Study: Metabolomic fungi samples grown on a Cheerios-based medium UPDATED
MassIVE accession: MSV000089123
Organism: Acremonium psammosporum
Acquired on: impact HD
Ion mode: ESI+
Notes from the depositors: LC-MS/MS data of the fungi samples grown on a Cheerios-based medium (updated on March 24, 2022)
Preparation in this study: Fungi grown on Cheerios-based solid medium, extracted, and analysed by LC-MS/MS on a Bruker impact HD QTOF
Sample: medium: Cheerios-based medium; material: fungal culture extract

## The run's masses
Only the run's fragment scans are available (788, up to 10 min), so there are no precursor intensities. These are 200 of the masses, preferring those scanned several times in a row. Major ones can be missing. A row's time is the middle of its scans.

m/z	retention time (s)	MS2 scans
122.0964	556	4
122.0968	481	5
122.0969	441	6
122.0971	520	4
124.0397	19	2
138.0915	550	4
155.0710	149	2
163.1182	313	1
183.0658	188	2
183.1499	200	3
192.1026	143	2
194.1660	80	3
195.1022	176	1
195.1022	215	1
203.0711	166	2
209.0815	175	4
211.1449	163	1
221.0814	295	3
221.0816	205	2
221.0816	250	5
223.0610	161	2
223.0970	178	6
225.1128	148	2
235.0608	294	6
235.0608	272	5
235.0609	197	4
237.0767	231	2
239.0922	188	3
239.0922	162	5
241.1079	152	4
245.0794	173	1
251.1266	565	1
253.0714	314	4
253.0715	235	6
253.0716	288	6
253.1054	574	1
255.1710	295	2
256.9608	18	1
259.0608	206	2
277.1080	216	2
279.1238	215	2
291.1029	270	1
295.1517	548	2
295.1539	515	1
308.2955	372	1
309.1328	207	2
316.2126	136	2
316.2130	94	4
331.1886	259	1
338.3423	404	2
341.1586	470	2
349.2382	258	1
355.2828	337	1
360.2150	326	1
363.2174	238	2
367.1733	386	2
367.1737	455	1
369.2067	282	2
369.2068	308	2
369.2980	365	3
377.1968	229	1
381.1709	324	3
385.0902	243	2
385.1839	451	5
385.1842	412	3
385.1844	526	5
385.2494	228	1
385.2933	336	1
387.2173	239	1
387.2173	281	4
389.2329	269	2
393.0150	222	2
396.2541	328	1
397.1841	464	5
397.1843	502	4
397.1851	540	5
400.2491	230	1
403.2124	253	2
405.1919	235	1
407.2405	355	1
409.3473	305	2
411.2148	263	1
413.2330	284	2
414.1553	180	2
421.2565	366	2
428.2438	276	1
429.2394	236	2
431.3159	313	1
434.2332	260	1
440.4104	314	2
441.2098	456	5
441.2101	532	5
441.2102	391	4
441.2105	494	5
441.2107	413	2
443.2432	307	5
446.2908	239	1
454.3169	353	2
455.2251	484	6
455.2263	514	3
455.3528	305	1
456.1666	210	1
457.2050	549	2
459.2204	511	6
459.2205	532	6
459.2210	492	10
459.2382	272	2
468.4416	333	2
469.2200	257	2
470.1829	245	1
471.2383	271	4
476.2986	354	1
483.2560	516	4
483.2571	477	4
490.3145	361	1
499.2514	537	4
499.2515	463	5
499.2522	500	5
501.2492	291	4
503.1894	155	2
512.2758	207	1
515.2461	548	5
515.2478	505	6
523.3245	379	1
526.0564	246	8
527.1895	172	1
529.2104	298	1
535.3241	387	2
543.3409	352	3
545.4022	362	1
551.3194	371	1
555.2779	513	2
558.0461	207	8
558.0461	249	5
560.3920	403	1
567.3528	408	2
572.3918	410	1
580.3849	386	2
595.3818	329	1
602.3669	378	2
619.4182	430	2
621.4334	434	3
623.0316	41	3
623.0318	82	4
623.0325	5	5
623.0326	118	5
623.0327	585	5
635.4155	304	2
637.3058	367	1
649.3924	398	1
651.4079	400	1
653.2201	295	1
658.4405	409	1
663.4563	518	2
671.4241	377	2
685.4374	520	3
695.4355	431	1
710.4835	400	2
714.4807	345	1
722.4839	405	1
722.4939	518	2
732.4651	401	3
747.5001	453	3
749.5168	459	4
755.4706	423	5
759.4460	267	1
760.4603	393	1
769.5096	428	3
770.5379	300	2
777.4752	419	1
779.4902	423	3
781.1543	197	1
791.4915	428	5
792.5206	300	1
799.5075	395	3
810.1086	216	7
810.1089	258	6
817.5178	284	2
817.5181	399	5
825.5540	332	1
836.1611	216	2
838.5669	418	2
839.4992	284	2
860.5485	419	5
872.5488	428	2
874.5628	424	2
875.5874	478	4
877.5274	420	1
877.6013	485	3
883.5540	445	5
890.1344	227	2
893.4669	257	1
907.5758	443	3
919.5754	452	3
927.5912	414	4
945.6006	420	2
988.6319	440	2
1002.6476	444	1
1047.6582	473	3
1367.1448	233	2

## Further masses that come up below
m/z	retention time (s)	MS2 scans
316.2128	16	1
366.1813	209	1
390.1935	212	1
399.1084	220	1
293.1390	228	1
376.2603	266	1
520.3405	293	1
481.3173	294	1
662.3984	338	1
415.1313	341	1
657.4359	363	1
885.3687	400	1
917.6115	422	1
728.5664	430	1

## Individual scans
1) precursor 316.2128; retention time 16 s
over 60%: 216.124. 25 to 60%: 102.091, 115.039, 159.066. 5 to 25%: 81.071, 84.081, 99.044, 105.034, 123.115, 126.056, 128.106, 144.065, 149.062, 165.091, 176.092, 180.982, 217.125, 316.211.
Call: Tentatively COC(=O)CCC(=O)OCCN1C(C)(C)CC(O)CC1(C)C or a related isomer (C16H29NO5, [M+H]+).
Possible structures for C16H29NO5 [M+H]+ (probability):
- 0.37 COC(=O)CCC(=O)OCCN1C(C)(C)CC(O)CC1(C)C
- 0.06 C=C(CC(=O)OC)OOCCN1C(C)(C)CC(O)CC1(C)C
- 0.03 COC(=O)CCC(=O)OCCN1C(C)(C)CCC(O)C1(C)C
- 0.54 not listed
Peaks:
- 81.071 C6H9+
- 84.081 C5H10N+
- 99.044 C5H7O2+
- 102.091 C5H12NO+
- 105.034 C7H5O+
- 115.039 C5H7O3+
- 126.056 C6H8NO2+
- 159.066 C7H11O4+
- 165.091 C10H13O2+
- 176.092 C7H14NO4+
- 216.124 C10H18NO4+
- 316.211 C16H30NO5+ precursor

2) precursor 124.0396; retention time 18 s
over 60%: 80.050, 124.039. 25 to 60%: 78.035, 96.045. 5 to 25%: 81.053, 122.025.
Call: [M+H]+ of C6H5NO2, probably nicotinic acid, O=C(O)c1cccnc1. Likely class: Pyridines and derivatives.
Possible structures for C6H5NO2 [M+H]+ (probability):
- 0.89 nicotinic acid, O=C(O)c1cccnc1
- 0.11 not listed
Peaks:
- 78.035 C5H4N+ (loss of CH2O2)
- 80.050 C5H6N+ (loss of CO2)
- 96.045 C5H6NO+ (loss of CO)
- 124.039 C6H6NO2+ precursor

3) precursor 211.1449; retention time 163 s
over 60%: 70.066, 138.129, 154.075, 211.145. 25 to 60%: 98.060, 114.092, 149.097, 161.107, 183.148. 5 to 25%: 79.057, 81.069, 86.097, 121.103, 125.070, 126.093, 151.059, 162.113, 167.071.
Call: Tentatively Cyclo(proline-leucine), CC(C)CC1NC(=O)C2CCCN2C1=O or a related isomer (C11H18N2O2, [M+H]+). Likely class: Carboxylic acids and derivatives.
Peaks:
- 70.066 C4H8N+
- 86.097 C5H12N+
- 98.060 C5H8NO+
- 114.092 C6H12NO+ (loss of C5H7NO)
- 125.070 C6H9N2O+ (loss of C5H10O)
- 126.093 C7H12NO+ (loss of C4H7NO)
- 138.129 C9H16N+ (loss of C2H3NO2)
- 149.097 C10H13O+ (loss of CH6N2O)
- 161.107 C10H13N2+
- 211.145 C11H19N2O2+ precursor

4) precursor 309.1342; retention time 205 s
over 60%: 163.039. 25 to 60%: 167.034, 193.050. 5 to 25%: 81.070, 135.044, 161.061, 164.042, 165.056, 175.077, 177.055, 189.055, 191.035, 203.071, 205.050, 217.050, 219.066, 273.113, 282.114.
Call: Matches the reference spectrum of 5,13,15-trihydroxy-9-methyl-10-oxabicyclo[10.4.0]hexadeca-1(12),13,15-triene-3,11-dione. Formula C16H20O6, ion [M+H]+, structure CC1CCCC(O)CC(=O)Cc2cc(O)cc(O)c2C(=O)O1. Compound class: Phenylpropanoids and polyketides / Macrolides and analogues.
Peaks:
- 81.070 C6H9+
- 135.044 C8H7O2+
- 161.061 C10H9O2+
- 163.039 C9H7O3+
- 167.034 C8H7O4+
- 175.077 C11H11O2+
- 177.055 C10H9O3+
- 189.055 C11H9O3+
- 191.035 C10H7O4+
- 193.050 C10H9O4+
- 203.071 C12H11O3+
- 205.050 C11H9O4+
- 219.066 C12H11O4+ (loss of C4H10O2)
- 273.113 C16H17O4+ (loss of 2 H2O)

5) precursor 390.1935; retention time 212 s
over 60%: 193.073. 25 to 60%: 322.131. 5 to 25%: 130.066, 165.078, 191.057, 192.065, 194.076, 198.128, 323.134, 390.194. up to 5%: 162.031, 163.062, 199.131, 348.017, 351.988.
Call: Putatively Roquefortine C (C22H23N5O2, [M+H]+): C=CC(C)(C)C12CC3C(O)=NC(=Cc4cnc[nH]4)C(=O)N3C1Nc1ccccc12. Belongs to Organoheterocyclic compounds > Indoles and derivatives.
Peaks:
- 130.066 C9H8N+
- 162.031 C7H4N3O2+
- 163.062 C7H7N4O+
- 165.078 C7H9N4O+
- 191.057 C8H7N4O2+
- 192.065 C8H8N4O2+•
- 193.073 C8H9N4O2+
- 198.128 C14H16N+
- 322.131 C17H16N5O2+ (loss of C5H8)
- 390.194 C22H24N5O2+ precursor

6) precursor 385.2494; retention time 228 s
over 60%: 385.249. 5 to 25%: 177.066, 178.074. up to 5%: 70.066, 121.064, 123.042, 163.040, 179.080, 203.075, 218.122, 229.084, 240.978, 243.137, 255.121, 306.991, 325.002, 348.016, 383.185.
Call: Tentatively CC1CCC2C(C)(C)C(O)CCC2(C)C12Cc1c(O)cc3c(c1O2)C(N)=NC3 or a related isomer (C23H32N2O3, [M+H]+).

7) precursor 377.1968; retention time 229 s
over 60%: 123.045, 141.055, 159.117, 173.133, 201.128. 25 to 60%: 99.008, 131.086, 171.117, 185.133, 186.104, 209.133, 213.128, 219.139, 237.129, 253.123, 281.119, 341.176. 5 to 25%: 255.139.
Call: Putatively 8-hydroxy-2,7,7,11,15-pentamethyl-5,12,16-trioxapentacyclo[9.8.0.0,.0,.0,]nonadec-13(18)-ene-3,17-dione (C21H28O6, [M+H]+): CC1CC2=C(CC3C(C)(CCC4(O)C(C)(C)C5OC5C(=O)C34C)O2)C(=O)O1.
Peaks:
- 99.008 C4H3O3+
- 131.086 C10H11+
- 141.055 C7H9O3+
- 159.117 C12H15+
- 171.117 C13H15+
- 173.133 C13H17+
- 185.133 C14H17+
- 186.104 C13H14O+•
- 201.128 C14H17O+
- 209.133 C16H17+
- 213.128 C15H17O+
- 219.139 C14H19O2+
- 255.139 C17H19O2+
- 281.119 C18H17O3+
- 341.176 C21H25O4+ (loss of 2 H2O)

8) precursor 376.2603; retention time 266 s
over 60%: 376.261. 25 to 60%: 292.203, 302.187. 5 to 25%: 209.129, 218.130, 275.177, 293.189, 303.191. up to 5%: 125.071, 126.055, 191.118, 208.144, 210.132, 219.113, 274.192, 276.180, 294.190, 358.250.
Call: [M+H]+ of C21H33N3O3, probably CC(C)(C)C(=O)Nc1cc(NC(=O)C(C)(C)C)cc(NC(=O)C(C)(C)C)c1. Likely class: Benzene and substituted derivatives.
Possible structures for C21H33N3O3 [M+H]+ (probability):
- 0.71 CC(C)(C)C(=O)Nc1cc(NC(=O)C(C)(C)C)cc(NC(=O)C(C)(C)C)c1
- 0.29 not listed
Peaks:
- 125.071 C6H9N2O+
- 126.055 C6H8NO2+
- 208.144 C11H18N3O+
- 209.129 C11H17N2O2+
- 218.130 C12H16N3O+
- 219.113 C12H15N2O2+
- 274.192 C16H24N3O+
- 275.177 C16H23N2O2+
- 292.203 C16H26N3O2+ (loss of C5H8O)
- 293.189 C19H23N3+•
- 302.187 C17H24N3O2+ (loss of C4H10O)
- 358.250 C21H32N3O2+ (loss of H2O)
- 376.261 C21H34N3O3+ precursor

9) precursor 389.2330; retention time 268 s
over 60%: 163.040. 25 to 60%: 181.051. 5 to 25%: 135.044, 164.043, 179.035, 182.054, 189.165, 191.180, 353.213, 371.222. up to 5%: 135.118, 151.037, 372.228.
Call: Tentatively Mer-NF5003E, CC1CCC2C(C)(C)C(O)CCC2(C)C12Cc1c(O)cc(CO)c(C=O)c1O2 or a related isomer (C23H32O5, [M+H]+).
Possible structures for C23H32O5 [M+H]+ (probability):
- 0.35 Mer-NF5003E, CC1CCC2C(C)(C)C(O)CCC2(C)C12Cc1c(O)cc(CO)c(C=O)c1O2
- 0.19 Myrothecisin D, CC1CCC2C(=CCC(O)C2(C)C)C1(C)Cc1c(O)cc(CO)c(C=O)c1O
- 0.13 CC1CCC2C(C)(C)C(O)CCC2(C)C12Cc1c(cc(CO)c(C=O)c1O)O2
- 0.33 not listed
Peaks:
- 135.044 C8H7O2+
- 135.118 C10H15+
- 163.040 C9H7O3+
- 179.035 C9H7O4+
- 181.051 C9H9O4+
- 189.165 C14H21+
- 191.180 C14H23+
- 353.213 C23H29O3+ (loss of 2 H2O)
- 371.222 C23H31O4+ (loss of H2O)

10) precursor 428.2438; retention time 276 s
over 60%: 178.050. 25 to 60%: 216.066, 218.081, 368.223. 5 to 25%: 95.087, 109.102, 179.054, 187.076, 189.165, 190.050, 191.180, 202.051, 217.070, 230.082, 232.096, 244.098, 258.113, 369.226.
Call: [M+H]+ of C25H33NO5. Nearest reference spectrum Stachybomycin E, CC(=O)OC1CCC2(C)C(CCC(C)C23Cc2c(O)cc4c(c2O3)CNC4=O)C1(C)C; the fit is partial, so an isomer is as likely. Belongs to Organoheterocyclic compounds / Isoindoles and derivatives.
Peaks:
- 178.050 C9H8NO3+
- 191.180 C14H23+
- 216.066 C12H10NO3+
- 218.081 C12H12NO3+
- 230.082 C13H12NO3+
- 258.113 C15H16NO3+
- 368.223 C23H30NO3+ (loss of C2H4O2)

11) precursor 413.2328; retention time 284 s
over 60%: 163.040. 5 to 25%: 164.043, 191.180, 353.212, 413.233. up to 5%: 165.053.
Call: Tentatively Stachybotrysin B, CC(=O)OC1CCC2(C)C(CCC(C)C23Cc2c(O)cc(CO)c(C=O)c2O3)C1(C)C or a related isomer (C25H34O6, [M+H-H2O]+).
Possible structures for C25H34O6 [M+H-H2O]+ (probability):
- 0.06 Stachybotrysin B, CC(=O)OC1CCC2(C)C(CCC(C)C23Cc2c(O)cc(CO)c(C=O)c2O3)C1(C)C
- 0.05 Myrothecisin C, CC(=O)OC1CC=C2C(CCC(C)C2(C)Cc2c(O)cc(CO)c(C=O)c2O)C1(C)C
- 0.89 not listed
Peaks:
- 163.040 C9H7O3+
- 191.180 C14H23+
- 353.212 C23H29O3+ (loss of C2H4O2)
- 413.233 C25H33O5+ precursor

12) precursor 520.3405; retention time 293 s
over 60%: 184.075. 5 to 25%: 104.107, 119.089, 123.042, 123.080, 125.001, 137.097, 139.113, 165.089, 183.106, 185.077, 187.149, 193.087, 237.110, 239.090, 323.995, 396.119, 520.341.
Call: Lipid: LPC 18:2 (C26H50NO7P, [M+H]+). Double-bond position and branching are not determined.
Peaks:
- 104.107 C5H14NO+
- 123.080 C8H11O+
- 125.001 C2H6O4P+
- 137.097 C9H13O+
- 184.075 C5H15NO4P+
- 187.149 C14H19+
- 193.087 C11H13O3+
- 520.341 C26H51NO7P+ precursor

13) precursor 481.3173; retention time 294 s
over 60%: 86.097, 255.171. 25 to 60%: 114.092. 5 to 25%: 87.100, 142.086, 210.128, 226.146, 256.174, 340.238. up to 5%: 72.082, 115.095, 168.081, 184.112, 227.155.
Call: Tentatively Terpeptin, CC(=O)NC(C(=O)N(C)C(C(=O)NC=Cc1c(CC=C(C)C)[nH]c2ccccc12)C(C)C)C(C)C or a related isomer (C28H40N4O3, [M+H]+).
Peaks:
- 86.097 C5H12N+
- 114.092 C6H12NO+
- 142.086 C7H12NO2+
- 210.128 C15H16N+
- 255.171 C13H23N2O3+

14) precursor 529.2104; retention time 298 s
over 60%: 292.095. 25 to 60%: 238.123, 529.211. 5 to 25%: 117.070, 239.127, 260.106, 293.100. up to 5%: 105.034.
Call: Level 3: C32H30N2O4 | [M+Na]+ | Asperphenamate or isomer | c1ccccc1CC(NC(=O)c1ccccc1)C(=O)OCC(Cc1ccccc1)NC(=O)c1ccccc1. (Carboxylic acids and derivatives).
Peaks:
- 105.034 C7H5O+
- 117.070 C9H9+
- 238.123 C16H16NO+
- 260.106 C16H15NNaO+
- 292.095 C16H15NNaO3+
- 529.211 C32H30N2NaO4+ precursor

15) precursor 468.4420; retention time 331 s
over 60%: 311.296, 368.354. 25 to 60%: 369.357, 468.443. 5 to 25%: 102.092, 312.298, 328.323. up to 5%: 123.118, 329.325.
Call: Tentatively CCCCCCCCCCCCCCCCCC(=O)OCCN1C(C)(C)CC(O)CC1(C)C or a related isomer (C29H57NO3, [M+H]+). Likely class: Fatty Acyls.
Peaks:
- 102.092 C5H12NO+
- 123.118 C9H15+
- 311.296 C20H39O2+
- 328.323 C20H42NO2+
- 368.354 C23H46NO2+
- 468.443 C29H58NO3+ precursor

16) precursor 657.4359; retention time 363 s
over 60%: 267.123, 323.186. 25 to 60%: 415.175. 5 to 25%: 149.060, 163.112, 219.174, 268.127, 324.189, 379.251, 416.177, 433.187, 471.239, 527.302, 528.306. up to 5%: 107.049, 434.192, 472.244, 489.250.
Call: [M+H]+ of C39H60O8; best candidate, uncertain: CC(C)(C)c1cc(CCC(=O)OCC(CO)(CO)COC(=O)CCc2cc(C(C)(C)C)c(O)c(C(C)(C)C)c2)cc(C(C)(C)C)c1O. Likely class: Benzene and substituted derivatives.
Possible structures for C39H60O8 [M+H]+ (probability):
- 0.65 CC(C)(C)c1cc(CCC(=O)OCC(CO)(CO)COC(=O)CCc2cc(C(C)(C)C)c(O)c(C(C)(C)C)c2)cc(C(C)(C)C)c1O
- 0.07 CC(C)(C)c1cc(CCC(=O)OCC(C)(COC(=O)CCc2cc(C(C)(C)C)c(O)c(C(C)(C)C)c2)C(O)O)cc(C(C)(C)C)c1O
- 0.28 not listed
Peaks:
- 149.060 C9H9O2+
- 163.112 C11H15O+
- 219.174 C15H23O+
- 267.123 C14H19O5+
- 323.186 C18H27O5+
- 415.175 C23H27O7+
- 433.187 C23H29O8+
- 471.239 C27H35O7+
- 527.302 C31H43O7+

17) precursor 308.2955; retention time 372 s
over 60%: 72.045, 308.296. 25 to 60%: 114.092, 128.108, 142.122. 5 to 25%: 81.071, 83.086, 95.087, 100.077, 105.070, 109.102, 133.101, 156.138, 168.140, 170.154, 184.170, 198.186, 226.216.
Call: Tentatively the lipid FA 18:2 amide of dimethylamine (C20H37NO, [M+H]+).
Peaks:
- 72.045 C3H6NO+
- 81.071 C6H9+
- 83.086 C6H11+
- 100.077 C5H10NO+
- 105.070 C8H9+
- 109.102 C8H13+
- 114.092 C6H12NO+
- 133.101 C10H13+
- 142.122 C8H16NO+
- 156.138 C9H18NO+
- 170.154 C10H20NO+
- 184.170 C11H22NO+
- 198.186 C12H24NO+
- 308.296 C20H38NO+ precursor

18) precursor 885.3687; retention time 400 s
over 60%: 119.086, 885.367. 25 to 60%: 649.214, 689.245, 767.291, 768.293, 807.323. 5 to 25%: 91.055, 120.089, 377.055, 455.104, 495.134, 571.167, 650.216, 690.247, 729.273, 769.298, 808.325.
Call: [M+H]+ of C53H58O8P2; best candidate, uncertain: CC(C)(c1ccccc1)c1ccc(OP2(=O)OCC3(CO2)COP(=O)(Oc2ccc(C(C)(C)c4ccccc4)cc2C(C)(C)c2ccccc2)OC3)c(C(C)(C)c2ccccc2)c1.
Possible structures for C53H58O8P2 [M+H]+ (probability):
- 0.55 CC(C)(c1ccccc1)c1ccc(OP2(=O)OCC3(CO2)COP(=O)(Oc2ccc(C(C)(C)c4ccccc4)cc2C(C)(C)c2ccccc2)OC3)c(C(C)(C)c2ccccc2)c1
- 0.45 not listed
Peaks:
- 91.055 C7H7+
- 119.086 C9H11+
- 377.055 C14H19O8P2+
- 455.104 C20H25O8P2+
- 495.134 C23H29O8P2+
- 689.245 C38H43O8P2+
- 767.291 C44H49O8P2+
- 768.293 C51H46O3P2+•
- 807.323 C47H53O8P2+ (loss of C6H6)
- 885.367 C53H59O8P2+ precursor

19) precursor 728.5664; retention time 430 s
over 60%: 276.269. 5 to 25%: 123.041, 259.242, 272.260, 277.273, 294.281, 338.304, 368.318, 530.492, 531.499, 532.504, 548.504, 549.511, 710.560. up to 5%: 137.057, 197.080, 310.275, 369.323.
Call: Lipid HexCer 35:2;O3 (C41H77NO9, [M+H]+); chains and positions are not fixed.
Peaks:
- 259.242 C19H31+
- 272.260 C16H34NO2+
- 276.269 C19H34N+
- 294.281 C19H36NO+
- 310.275 C19H36NO2+
- 368.318 C22H42NO3+
- 531.499 C32H67O5+
- 548.504 C35H66NO3+
- 710.560 C41H76NO8+ (loss of H2O)

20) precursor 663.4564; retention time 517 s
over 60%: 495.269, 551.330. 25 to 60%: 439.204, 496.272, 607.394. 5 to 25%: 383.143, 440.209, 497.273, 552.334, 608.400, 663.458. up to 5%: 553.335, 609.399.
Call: Neutral formula C42H63O4P ([M+H]+); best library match Tris(2,4-di-tert-butylphenyl)phosphate, SMILES C(C)(C)(C)c1cc(C(C)(C)C)ccc1OP(=O)(Oc1ccc(C(C)(C)C)cc1C(C)(C)C)Oc1ccc(C(C)(C)C)cc1C(C)(C)C. Belongs to Organic phosphoric acids and derivatives.
Peaks:
- 383.143 C22H24O4P+
- 439.204 C26H32O4P+
- 495.269 C30H40O4P+
- 551.330 C34H48O4P+
- 607.394 C38H56O4P+ (loss of C4H8)
- 608.400 C38H57O4P+•
- 663.458 C42H64O4P+ precursor

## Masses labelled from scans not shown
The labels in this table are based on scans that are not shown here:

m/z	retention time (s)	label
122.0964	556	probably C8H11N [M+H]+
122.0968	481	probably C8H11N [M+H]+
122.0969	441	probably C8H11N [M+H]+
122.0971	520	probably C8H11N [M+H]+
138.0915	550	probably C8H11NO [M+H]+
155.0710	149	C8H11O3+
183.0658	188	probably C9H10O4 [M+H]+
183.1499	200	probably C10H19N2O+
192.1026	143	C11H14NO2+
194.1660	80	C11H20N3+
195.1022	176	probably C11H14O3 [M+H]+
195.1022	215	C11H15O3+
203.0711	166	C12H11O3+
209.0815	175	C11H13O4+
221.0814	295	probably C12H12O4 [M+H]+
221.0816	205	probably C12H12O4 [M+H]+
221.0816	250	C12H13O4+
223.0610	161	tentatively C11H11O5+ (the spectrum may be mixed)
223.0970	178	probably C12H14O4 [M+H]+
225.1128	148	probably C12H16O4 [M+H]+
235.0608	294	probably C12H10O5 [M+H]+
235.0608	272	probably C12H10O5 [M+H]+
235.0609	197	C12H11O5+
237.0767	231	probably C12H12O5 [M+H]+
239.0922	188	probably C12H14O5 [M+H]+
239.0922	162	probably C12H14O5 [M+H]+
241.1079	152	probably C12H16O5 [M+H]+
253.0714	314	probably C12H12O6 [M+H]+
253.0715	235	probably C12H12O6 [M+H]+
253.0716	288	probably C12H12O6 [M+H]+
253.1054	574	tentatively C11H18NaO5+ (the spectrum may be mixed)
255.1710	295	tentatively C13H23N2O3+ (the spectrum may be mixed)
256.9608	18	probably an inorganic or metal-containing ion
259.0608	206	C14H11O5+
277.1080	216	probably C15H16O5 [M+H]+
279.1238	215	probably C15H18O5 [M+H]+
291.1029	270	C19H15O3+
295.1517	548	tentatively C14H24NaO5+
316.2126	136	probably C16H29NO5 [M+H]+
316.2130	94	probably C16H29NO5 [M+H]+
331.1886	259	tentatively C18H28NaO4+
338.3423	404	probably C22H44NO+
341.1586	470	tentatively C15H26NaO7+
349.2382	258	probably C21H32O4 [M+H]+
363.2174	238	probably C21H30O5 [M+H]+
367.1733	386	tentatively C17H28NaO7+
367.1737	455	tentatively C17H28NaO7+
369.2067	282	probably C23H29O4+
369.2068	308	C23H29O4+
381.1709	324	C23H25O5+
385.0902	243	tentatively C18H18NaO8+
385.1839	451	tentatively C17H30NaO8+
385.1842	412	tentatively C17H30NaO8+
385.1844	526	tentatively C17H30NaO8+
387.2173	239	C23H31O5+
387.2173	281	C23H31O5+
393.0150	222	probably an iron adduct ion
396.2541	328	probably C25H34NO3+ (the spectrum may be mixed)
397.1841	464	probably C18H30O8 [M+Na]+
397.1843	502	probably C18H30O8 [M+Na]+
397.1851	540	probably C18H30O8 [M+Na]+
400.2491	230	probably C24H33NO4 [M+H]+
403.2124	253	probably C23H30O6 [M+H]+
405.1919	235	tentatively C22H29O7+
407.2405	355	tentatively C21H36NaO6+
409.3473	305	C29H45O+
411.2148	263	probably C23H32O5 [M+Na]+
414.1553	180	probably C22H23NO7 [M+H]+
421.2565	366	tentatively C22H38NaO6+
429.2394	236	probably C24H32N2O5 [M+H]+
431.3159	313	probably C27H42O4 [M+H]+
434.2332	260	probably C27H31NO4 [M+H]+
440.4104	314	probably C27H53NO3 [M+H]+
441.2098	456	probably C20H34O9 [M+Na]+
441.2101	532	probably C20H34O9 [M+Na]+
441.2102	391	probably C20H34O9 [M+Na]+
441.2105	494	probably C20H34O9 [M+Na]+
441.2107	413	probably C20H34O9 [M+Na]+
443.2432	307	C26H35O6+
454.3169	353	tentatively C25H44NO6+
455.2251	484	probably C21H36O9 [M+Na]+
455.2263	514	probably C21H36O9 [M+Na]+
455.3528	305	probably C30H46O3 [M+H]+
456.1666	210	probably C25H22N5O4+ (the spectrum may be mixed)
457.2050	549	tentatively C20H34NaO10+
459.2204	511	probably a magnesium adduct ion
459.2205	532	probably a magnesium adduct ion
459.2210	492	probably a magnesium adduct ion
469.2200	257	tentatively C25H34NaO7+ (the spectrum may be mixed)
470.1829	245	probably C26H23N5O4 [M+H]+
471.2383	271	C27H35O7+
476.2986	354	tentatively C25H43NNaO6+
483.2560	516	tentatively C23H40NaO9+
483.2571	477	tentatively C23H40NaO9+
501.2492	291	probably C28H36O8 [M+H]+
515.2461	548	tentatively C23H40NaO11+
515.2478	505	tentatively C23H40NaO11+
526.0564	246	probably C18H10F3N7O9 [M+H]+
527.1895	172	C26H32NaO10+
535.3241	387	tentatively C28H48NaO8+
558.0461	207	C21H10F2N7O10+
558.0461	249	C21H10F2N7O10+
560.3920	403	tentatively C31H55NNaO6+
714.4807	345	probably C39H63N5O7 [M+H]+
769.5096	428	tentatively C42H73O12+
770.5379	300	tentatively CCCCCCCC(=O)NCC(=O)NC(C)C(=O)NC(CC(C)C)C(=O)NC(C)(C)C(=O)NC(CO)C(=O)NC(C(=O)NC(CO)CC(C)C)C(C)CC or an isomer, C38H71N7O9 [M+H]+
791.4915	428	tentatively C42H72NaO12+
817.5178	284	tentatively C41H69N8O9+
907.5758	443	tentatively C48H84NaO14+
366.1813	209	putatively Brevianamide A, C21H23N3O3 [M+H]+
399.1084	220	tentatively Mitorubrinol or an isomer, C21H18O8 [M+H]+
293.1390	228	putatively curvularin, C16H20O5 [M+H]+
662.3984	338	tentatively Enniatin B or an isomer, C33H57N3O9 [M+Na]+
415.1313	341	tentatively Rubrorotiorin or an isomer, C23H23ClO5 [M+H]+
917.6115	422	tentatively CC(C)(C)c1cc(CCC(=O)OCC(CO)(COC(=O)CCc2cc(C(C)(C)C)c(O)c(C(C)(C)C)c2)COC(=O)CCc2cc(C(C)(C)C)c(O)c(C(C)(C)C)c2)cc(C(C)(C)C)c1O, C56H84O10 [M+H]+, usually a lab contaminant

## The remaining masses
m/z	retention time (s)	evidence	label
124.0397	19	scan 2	likely nicotinic acid, C6H5NO2 [M+H]+
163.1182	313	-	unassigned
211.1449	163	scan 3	tentatively Cyclo(proline-leucine) or an isomer, C11H18N2O2 [M+H]+
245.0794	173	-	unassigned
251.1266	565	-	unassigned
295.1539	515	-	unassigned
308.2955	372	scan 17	tentatively FA 18:2 amide of dimethylamine, C20H37NO [M+H]+
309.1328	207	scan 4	putatively 5,13,15-trihydroxy-9-methyl-10-oxabicyclo[10.4.0]hexadeca-1(12),13,15-triene-3,11-dione, C16H20O6 [M+H]+
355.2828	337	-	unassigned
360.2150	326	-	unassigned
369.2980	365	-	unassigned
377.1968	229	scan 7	putatively 8-hydroxy-2,7,7,11,15-pentamethyl-5,12,16-trioxapentacyclo[9.8.0.0,.0,.0,]nonadec-13(18)-ene-3,17-dione, C21H28O6 [M+H]+
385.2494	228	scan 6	tentatively CC1CCC2C(C)(C)C(O)CCC2(C)C12Cc1c(O)cc3c(c1O2)C(N)=NC3 or an isomer, C23H32N2O3 [M+H]+
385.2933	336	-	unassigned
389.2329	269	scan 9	tentatively Mer-NF5003E or an isomer, C23H32O5 [M+H]+
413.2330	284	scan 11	tentatively Stachybotrysin B or an isomer, C25H34O6 [M+H-H2O]+
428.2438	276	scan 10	tentatively Stachybomycin E or an isomer, C25H33NO5 [M+H]+
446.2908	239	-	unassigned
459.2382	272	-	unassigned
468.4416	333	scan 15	tentatively CCCCCCCCCCCCCCCCCC(=O)OCCN1C(C)(C)CC(O)CC1(C)C or an isomer, C29H57NO3 [M+H]+, usually a lab contaminant
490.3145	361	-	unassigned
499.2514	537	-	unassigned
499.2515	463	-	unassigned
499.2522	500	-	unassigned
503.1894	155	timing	probably [2M+Na]+ of the molecule that gives 241.1079 (C12H16O5)
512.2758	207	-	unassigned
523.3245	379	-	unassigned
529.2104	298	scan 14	tentatively Asperphenamate or an isomer, C32H30N2O4 [M+Na]+
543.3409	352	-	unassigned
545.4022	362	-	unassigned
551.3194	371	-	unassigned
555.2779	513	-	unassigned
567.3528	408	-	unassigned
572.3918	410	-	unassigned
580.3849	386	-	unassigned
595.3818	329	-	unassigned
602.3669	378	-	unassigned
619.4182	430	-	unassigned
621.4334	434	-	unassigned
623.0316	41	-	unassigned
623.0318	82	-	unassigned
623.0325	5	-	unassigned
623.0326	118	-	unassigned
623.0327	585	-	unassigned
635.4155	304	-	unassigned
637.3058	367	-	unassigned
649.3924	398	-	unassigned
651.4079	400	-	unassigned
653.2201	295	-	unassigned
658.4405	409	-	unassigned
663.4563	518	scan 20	putatively Tris(2,4-di-tert-butylphenyl)phosphate, C42H63O4P [M+H]+, usually a lab contaminant
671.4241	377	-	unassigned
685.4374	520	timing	probably [M+Na]+ of the molecule that gives 663.4563 (putatively Tris(2,4-di-tert-butylphenyl)phosphate), usually a lab contaminant
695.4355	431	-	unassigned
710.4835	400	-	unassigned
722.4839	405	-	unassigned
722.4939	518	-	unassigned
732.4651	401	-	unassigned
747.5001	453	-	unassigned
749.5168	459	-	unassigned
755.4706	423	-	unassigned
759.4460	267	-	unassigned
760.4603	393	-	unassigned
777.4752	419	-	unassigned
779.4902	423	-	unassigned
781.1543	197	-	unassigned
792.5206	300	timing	probably [M+Na]+ of the molecule that gives 770.5379 (C38H71N7O9)
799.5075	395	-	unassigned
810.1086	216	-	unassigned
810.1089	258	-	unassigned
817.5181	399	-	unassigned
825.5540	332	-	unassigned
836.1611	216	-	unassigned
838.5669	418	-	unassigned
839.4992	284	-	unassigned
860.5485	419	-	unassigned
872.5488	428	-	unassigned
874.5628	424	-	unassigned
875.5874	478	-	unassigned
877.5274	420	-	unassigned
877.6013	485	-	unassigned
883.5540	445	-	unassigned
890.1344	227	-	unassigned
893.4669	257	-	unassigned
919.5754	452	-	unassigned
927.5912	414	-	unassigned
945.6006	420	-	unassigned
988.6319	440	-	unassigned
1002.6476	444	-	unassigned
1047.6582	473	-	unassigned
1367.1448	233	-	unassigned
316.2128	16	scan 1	tentatively COC(=O)CCC(=O)OCCN1C(C)(C)CC(O)CC1(C)C or an isomer, C16H29NO5 [M+H]+, usually a lab contaminant
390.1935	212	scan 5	putatively Roquefortine C, C22H23N5O2 [M+H]+
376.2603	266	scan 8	likely CC(C)(C)C(=O)Nc1cc(NC(=O)C(C)(C)C)cc(NC(=O)C(C)(C)C)c1, C21H33N3O3 [M+H]+, usually a lab contaminant
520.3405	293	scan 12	LPC 18:2, C26H50NO7P [M+H]+
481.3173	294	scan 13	tentatively Terpeptin or an isomer, C28H40N4O3 [M+H]+
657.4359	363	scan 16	tentatively CC(C)(C)c1cc(CCC(=O)OCC(CO)(CO)COC(=O)CCc2cc(C(C)(C)C)c(O)c(C(C)(C)C)c2)cc(C(C)(C)C)c1O, C39H60O8 [M+H]+, usually a lab contaminant
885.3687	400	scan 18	tentatively CC(C)(c1ccccc1)c1ccc(OP2(=O)OCC3(CO2)COP(=O)(Oc2ccc(C(C)(C)c4ccccc4)cc2C(C)(C)c2ccccc2)OC3)c(C(C)(C)c2ccccc2)c1, C53H58O8P2 [M+H]+, usually a lab contaminant
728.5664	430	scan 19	HexCer 35:2;O3, C41H77NO9 [M+H]+

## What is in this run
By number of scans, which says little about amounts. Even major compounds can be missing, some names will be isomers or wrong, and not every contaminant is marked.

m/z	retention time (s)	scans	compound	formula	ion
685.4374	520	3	putatively Tris(2,4-di-tert-butylphenyl)phosphate, usually a lab contaminant	C42H63O4P	probably [M+Na]+
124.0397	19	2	likely nicotinic acid	C6H5NO2	[M+H]+
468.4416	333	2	tentatively CCCCCCCCCCCCCCCCCC(=O)OCCN1C(C)(C)CC(O)CC1(C)C or an isomer, usually a lab contaminant	C29H57NO3	[M+H]+
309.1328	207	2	putatively 5,13,15-trihydroxy-9-methyl-10-oxabicyclo[10.4.0]hexadeca-1(12),13,15-triene-3,11-dione	C16H20O6	[M+H]+
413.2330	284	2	tentatively Stachybotrysin B or an isomer	C25H34O6	[M+H-H2O]+
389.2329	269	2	tentatively Mer-NF5003E or an isomer	C23H32O5	[M+H]+
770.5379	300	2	tentatively CCCCCCCC(=O)NCC(=O)NC(C)C(=O)NC(CC(C)C)C(=O)NC(C)(C)C(=O)NC(CO)C(=O)NC(C(=O)NC(CO)CC(C)C)C(C)CC or an isomer	C38H71N7O9	[M+H]+
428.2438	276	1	tentatively Stachybomycin E or an isomer	C25H33NO5	[M+H]+
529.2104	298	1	tentatively Asperphenamate or an isomer	C32H30N2O4	[M+Na]+
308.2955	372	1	tentatively FA 18:2 amide of dimethylamine	C20H37NO	[M+H]+
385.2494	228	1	tentatively CC1CCC2C(C)(C)C(O)CCC2(C)C12Cc1c(O)cc3c(c1O2)C(N)=NC3 or an isomer	C23H32N2O3	[M+H]+
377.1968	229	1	putatively 8-hydroxy-2,7,7,11,15-pentamethyl-5,12,16-trioxapentacyclo[9.8.0.0,.0,.0,]nonadec-13(18)-ene-3,17-dione	C21H28O6	[M+H]+
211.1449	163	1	tentatively Cyclo(proline-leucine) or an isomer	C11H18N2O2	[M+H]+
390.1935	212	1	putatively Roquefortine C	C22H23N5O2	[M+H]+
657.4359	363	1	tentatively CC(C)(C)c1cc(CCC(=O)OCC(CO)(CO)COC(=O)CCc2cc(C(C)(C)C)c(O)c(C(C)(C)C)c2)cc(C(C)(C)C)c1O, usually a lab contaminant	C39H60O8	[M+H]+
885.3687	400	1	tentatively CC(C)(c1ccccc1)c1ccc(OP2(=O)OCC3(CO2)COP(=O)(Oc2ccc(C(C)(C)c4ccccc4)cc2C(C)(C)c2ccccc2)OC3)c(C(C)(C)c2ccccc2)c1, usually a lab contaminant	C53H58O8P2	[M+H]+
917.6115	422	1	tentatively CC(C)(C)c1cc(CCC(=O)OCC(CO)(COC(=O)CCc2cc(C(C)(C)C)c(O)c(C(C)(C)C)c2)COC(=O)CCc2cc(C(C)(C)C)c(O)c(C(C)(C)C)c2)cc(C(C)(C)C)c1O, usually a lab contaminant	C56H84O10	[M+H]+
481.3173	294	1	tentatively Terpeptin or an isomer	C28H40N4O3	[M+H]+
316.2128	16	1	tentatively COC(=O)CCC(=O)OCCN1C(C)(C)CC(O)CC1(C)C or an isomer, usually a lab contaminant	C16H29NO5	[M+H]+
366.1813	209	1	putatively Brevianamide A	C21H23N3O3	[M+H]+
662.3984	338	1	tentatively Enniatin B or an isomer	C33H57N3O9	[M+Na]+
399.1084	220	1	tentatively Mitorubrinol or an isomer	C21H18O8	[M+H]+
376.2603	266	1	likely CC(C)(C)C(=O)Nc1cc(NC(=O)C(C)(C)C)cc(NC(=O)C(C)(C)C)c1, usually a lab contaminant	C21H33N3O3	[M+H]+
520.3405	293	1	LPC 18:2	C26H50NO7P	[M+H]+
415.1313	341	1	tentatively Rubrorotiorin or an isomer	C23H23ClO5	[M+H]+
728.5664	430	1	HexCer 35:2;O3	C41H77NO9	[M+H]+
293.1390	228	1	putatively curvularin	C16H20O5	[M+H]+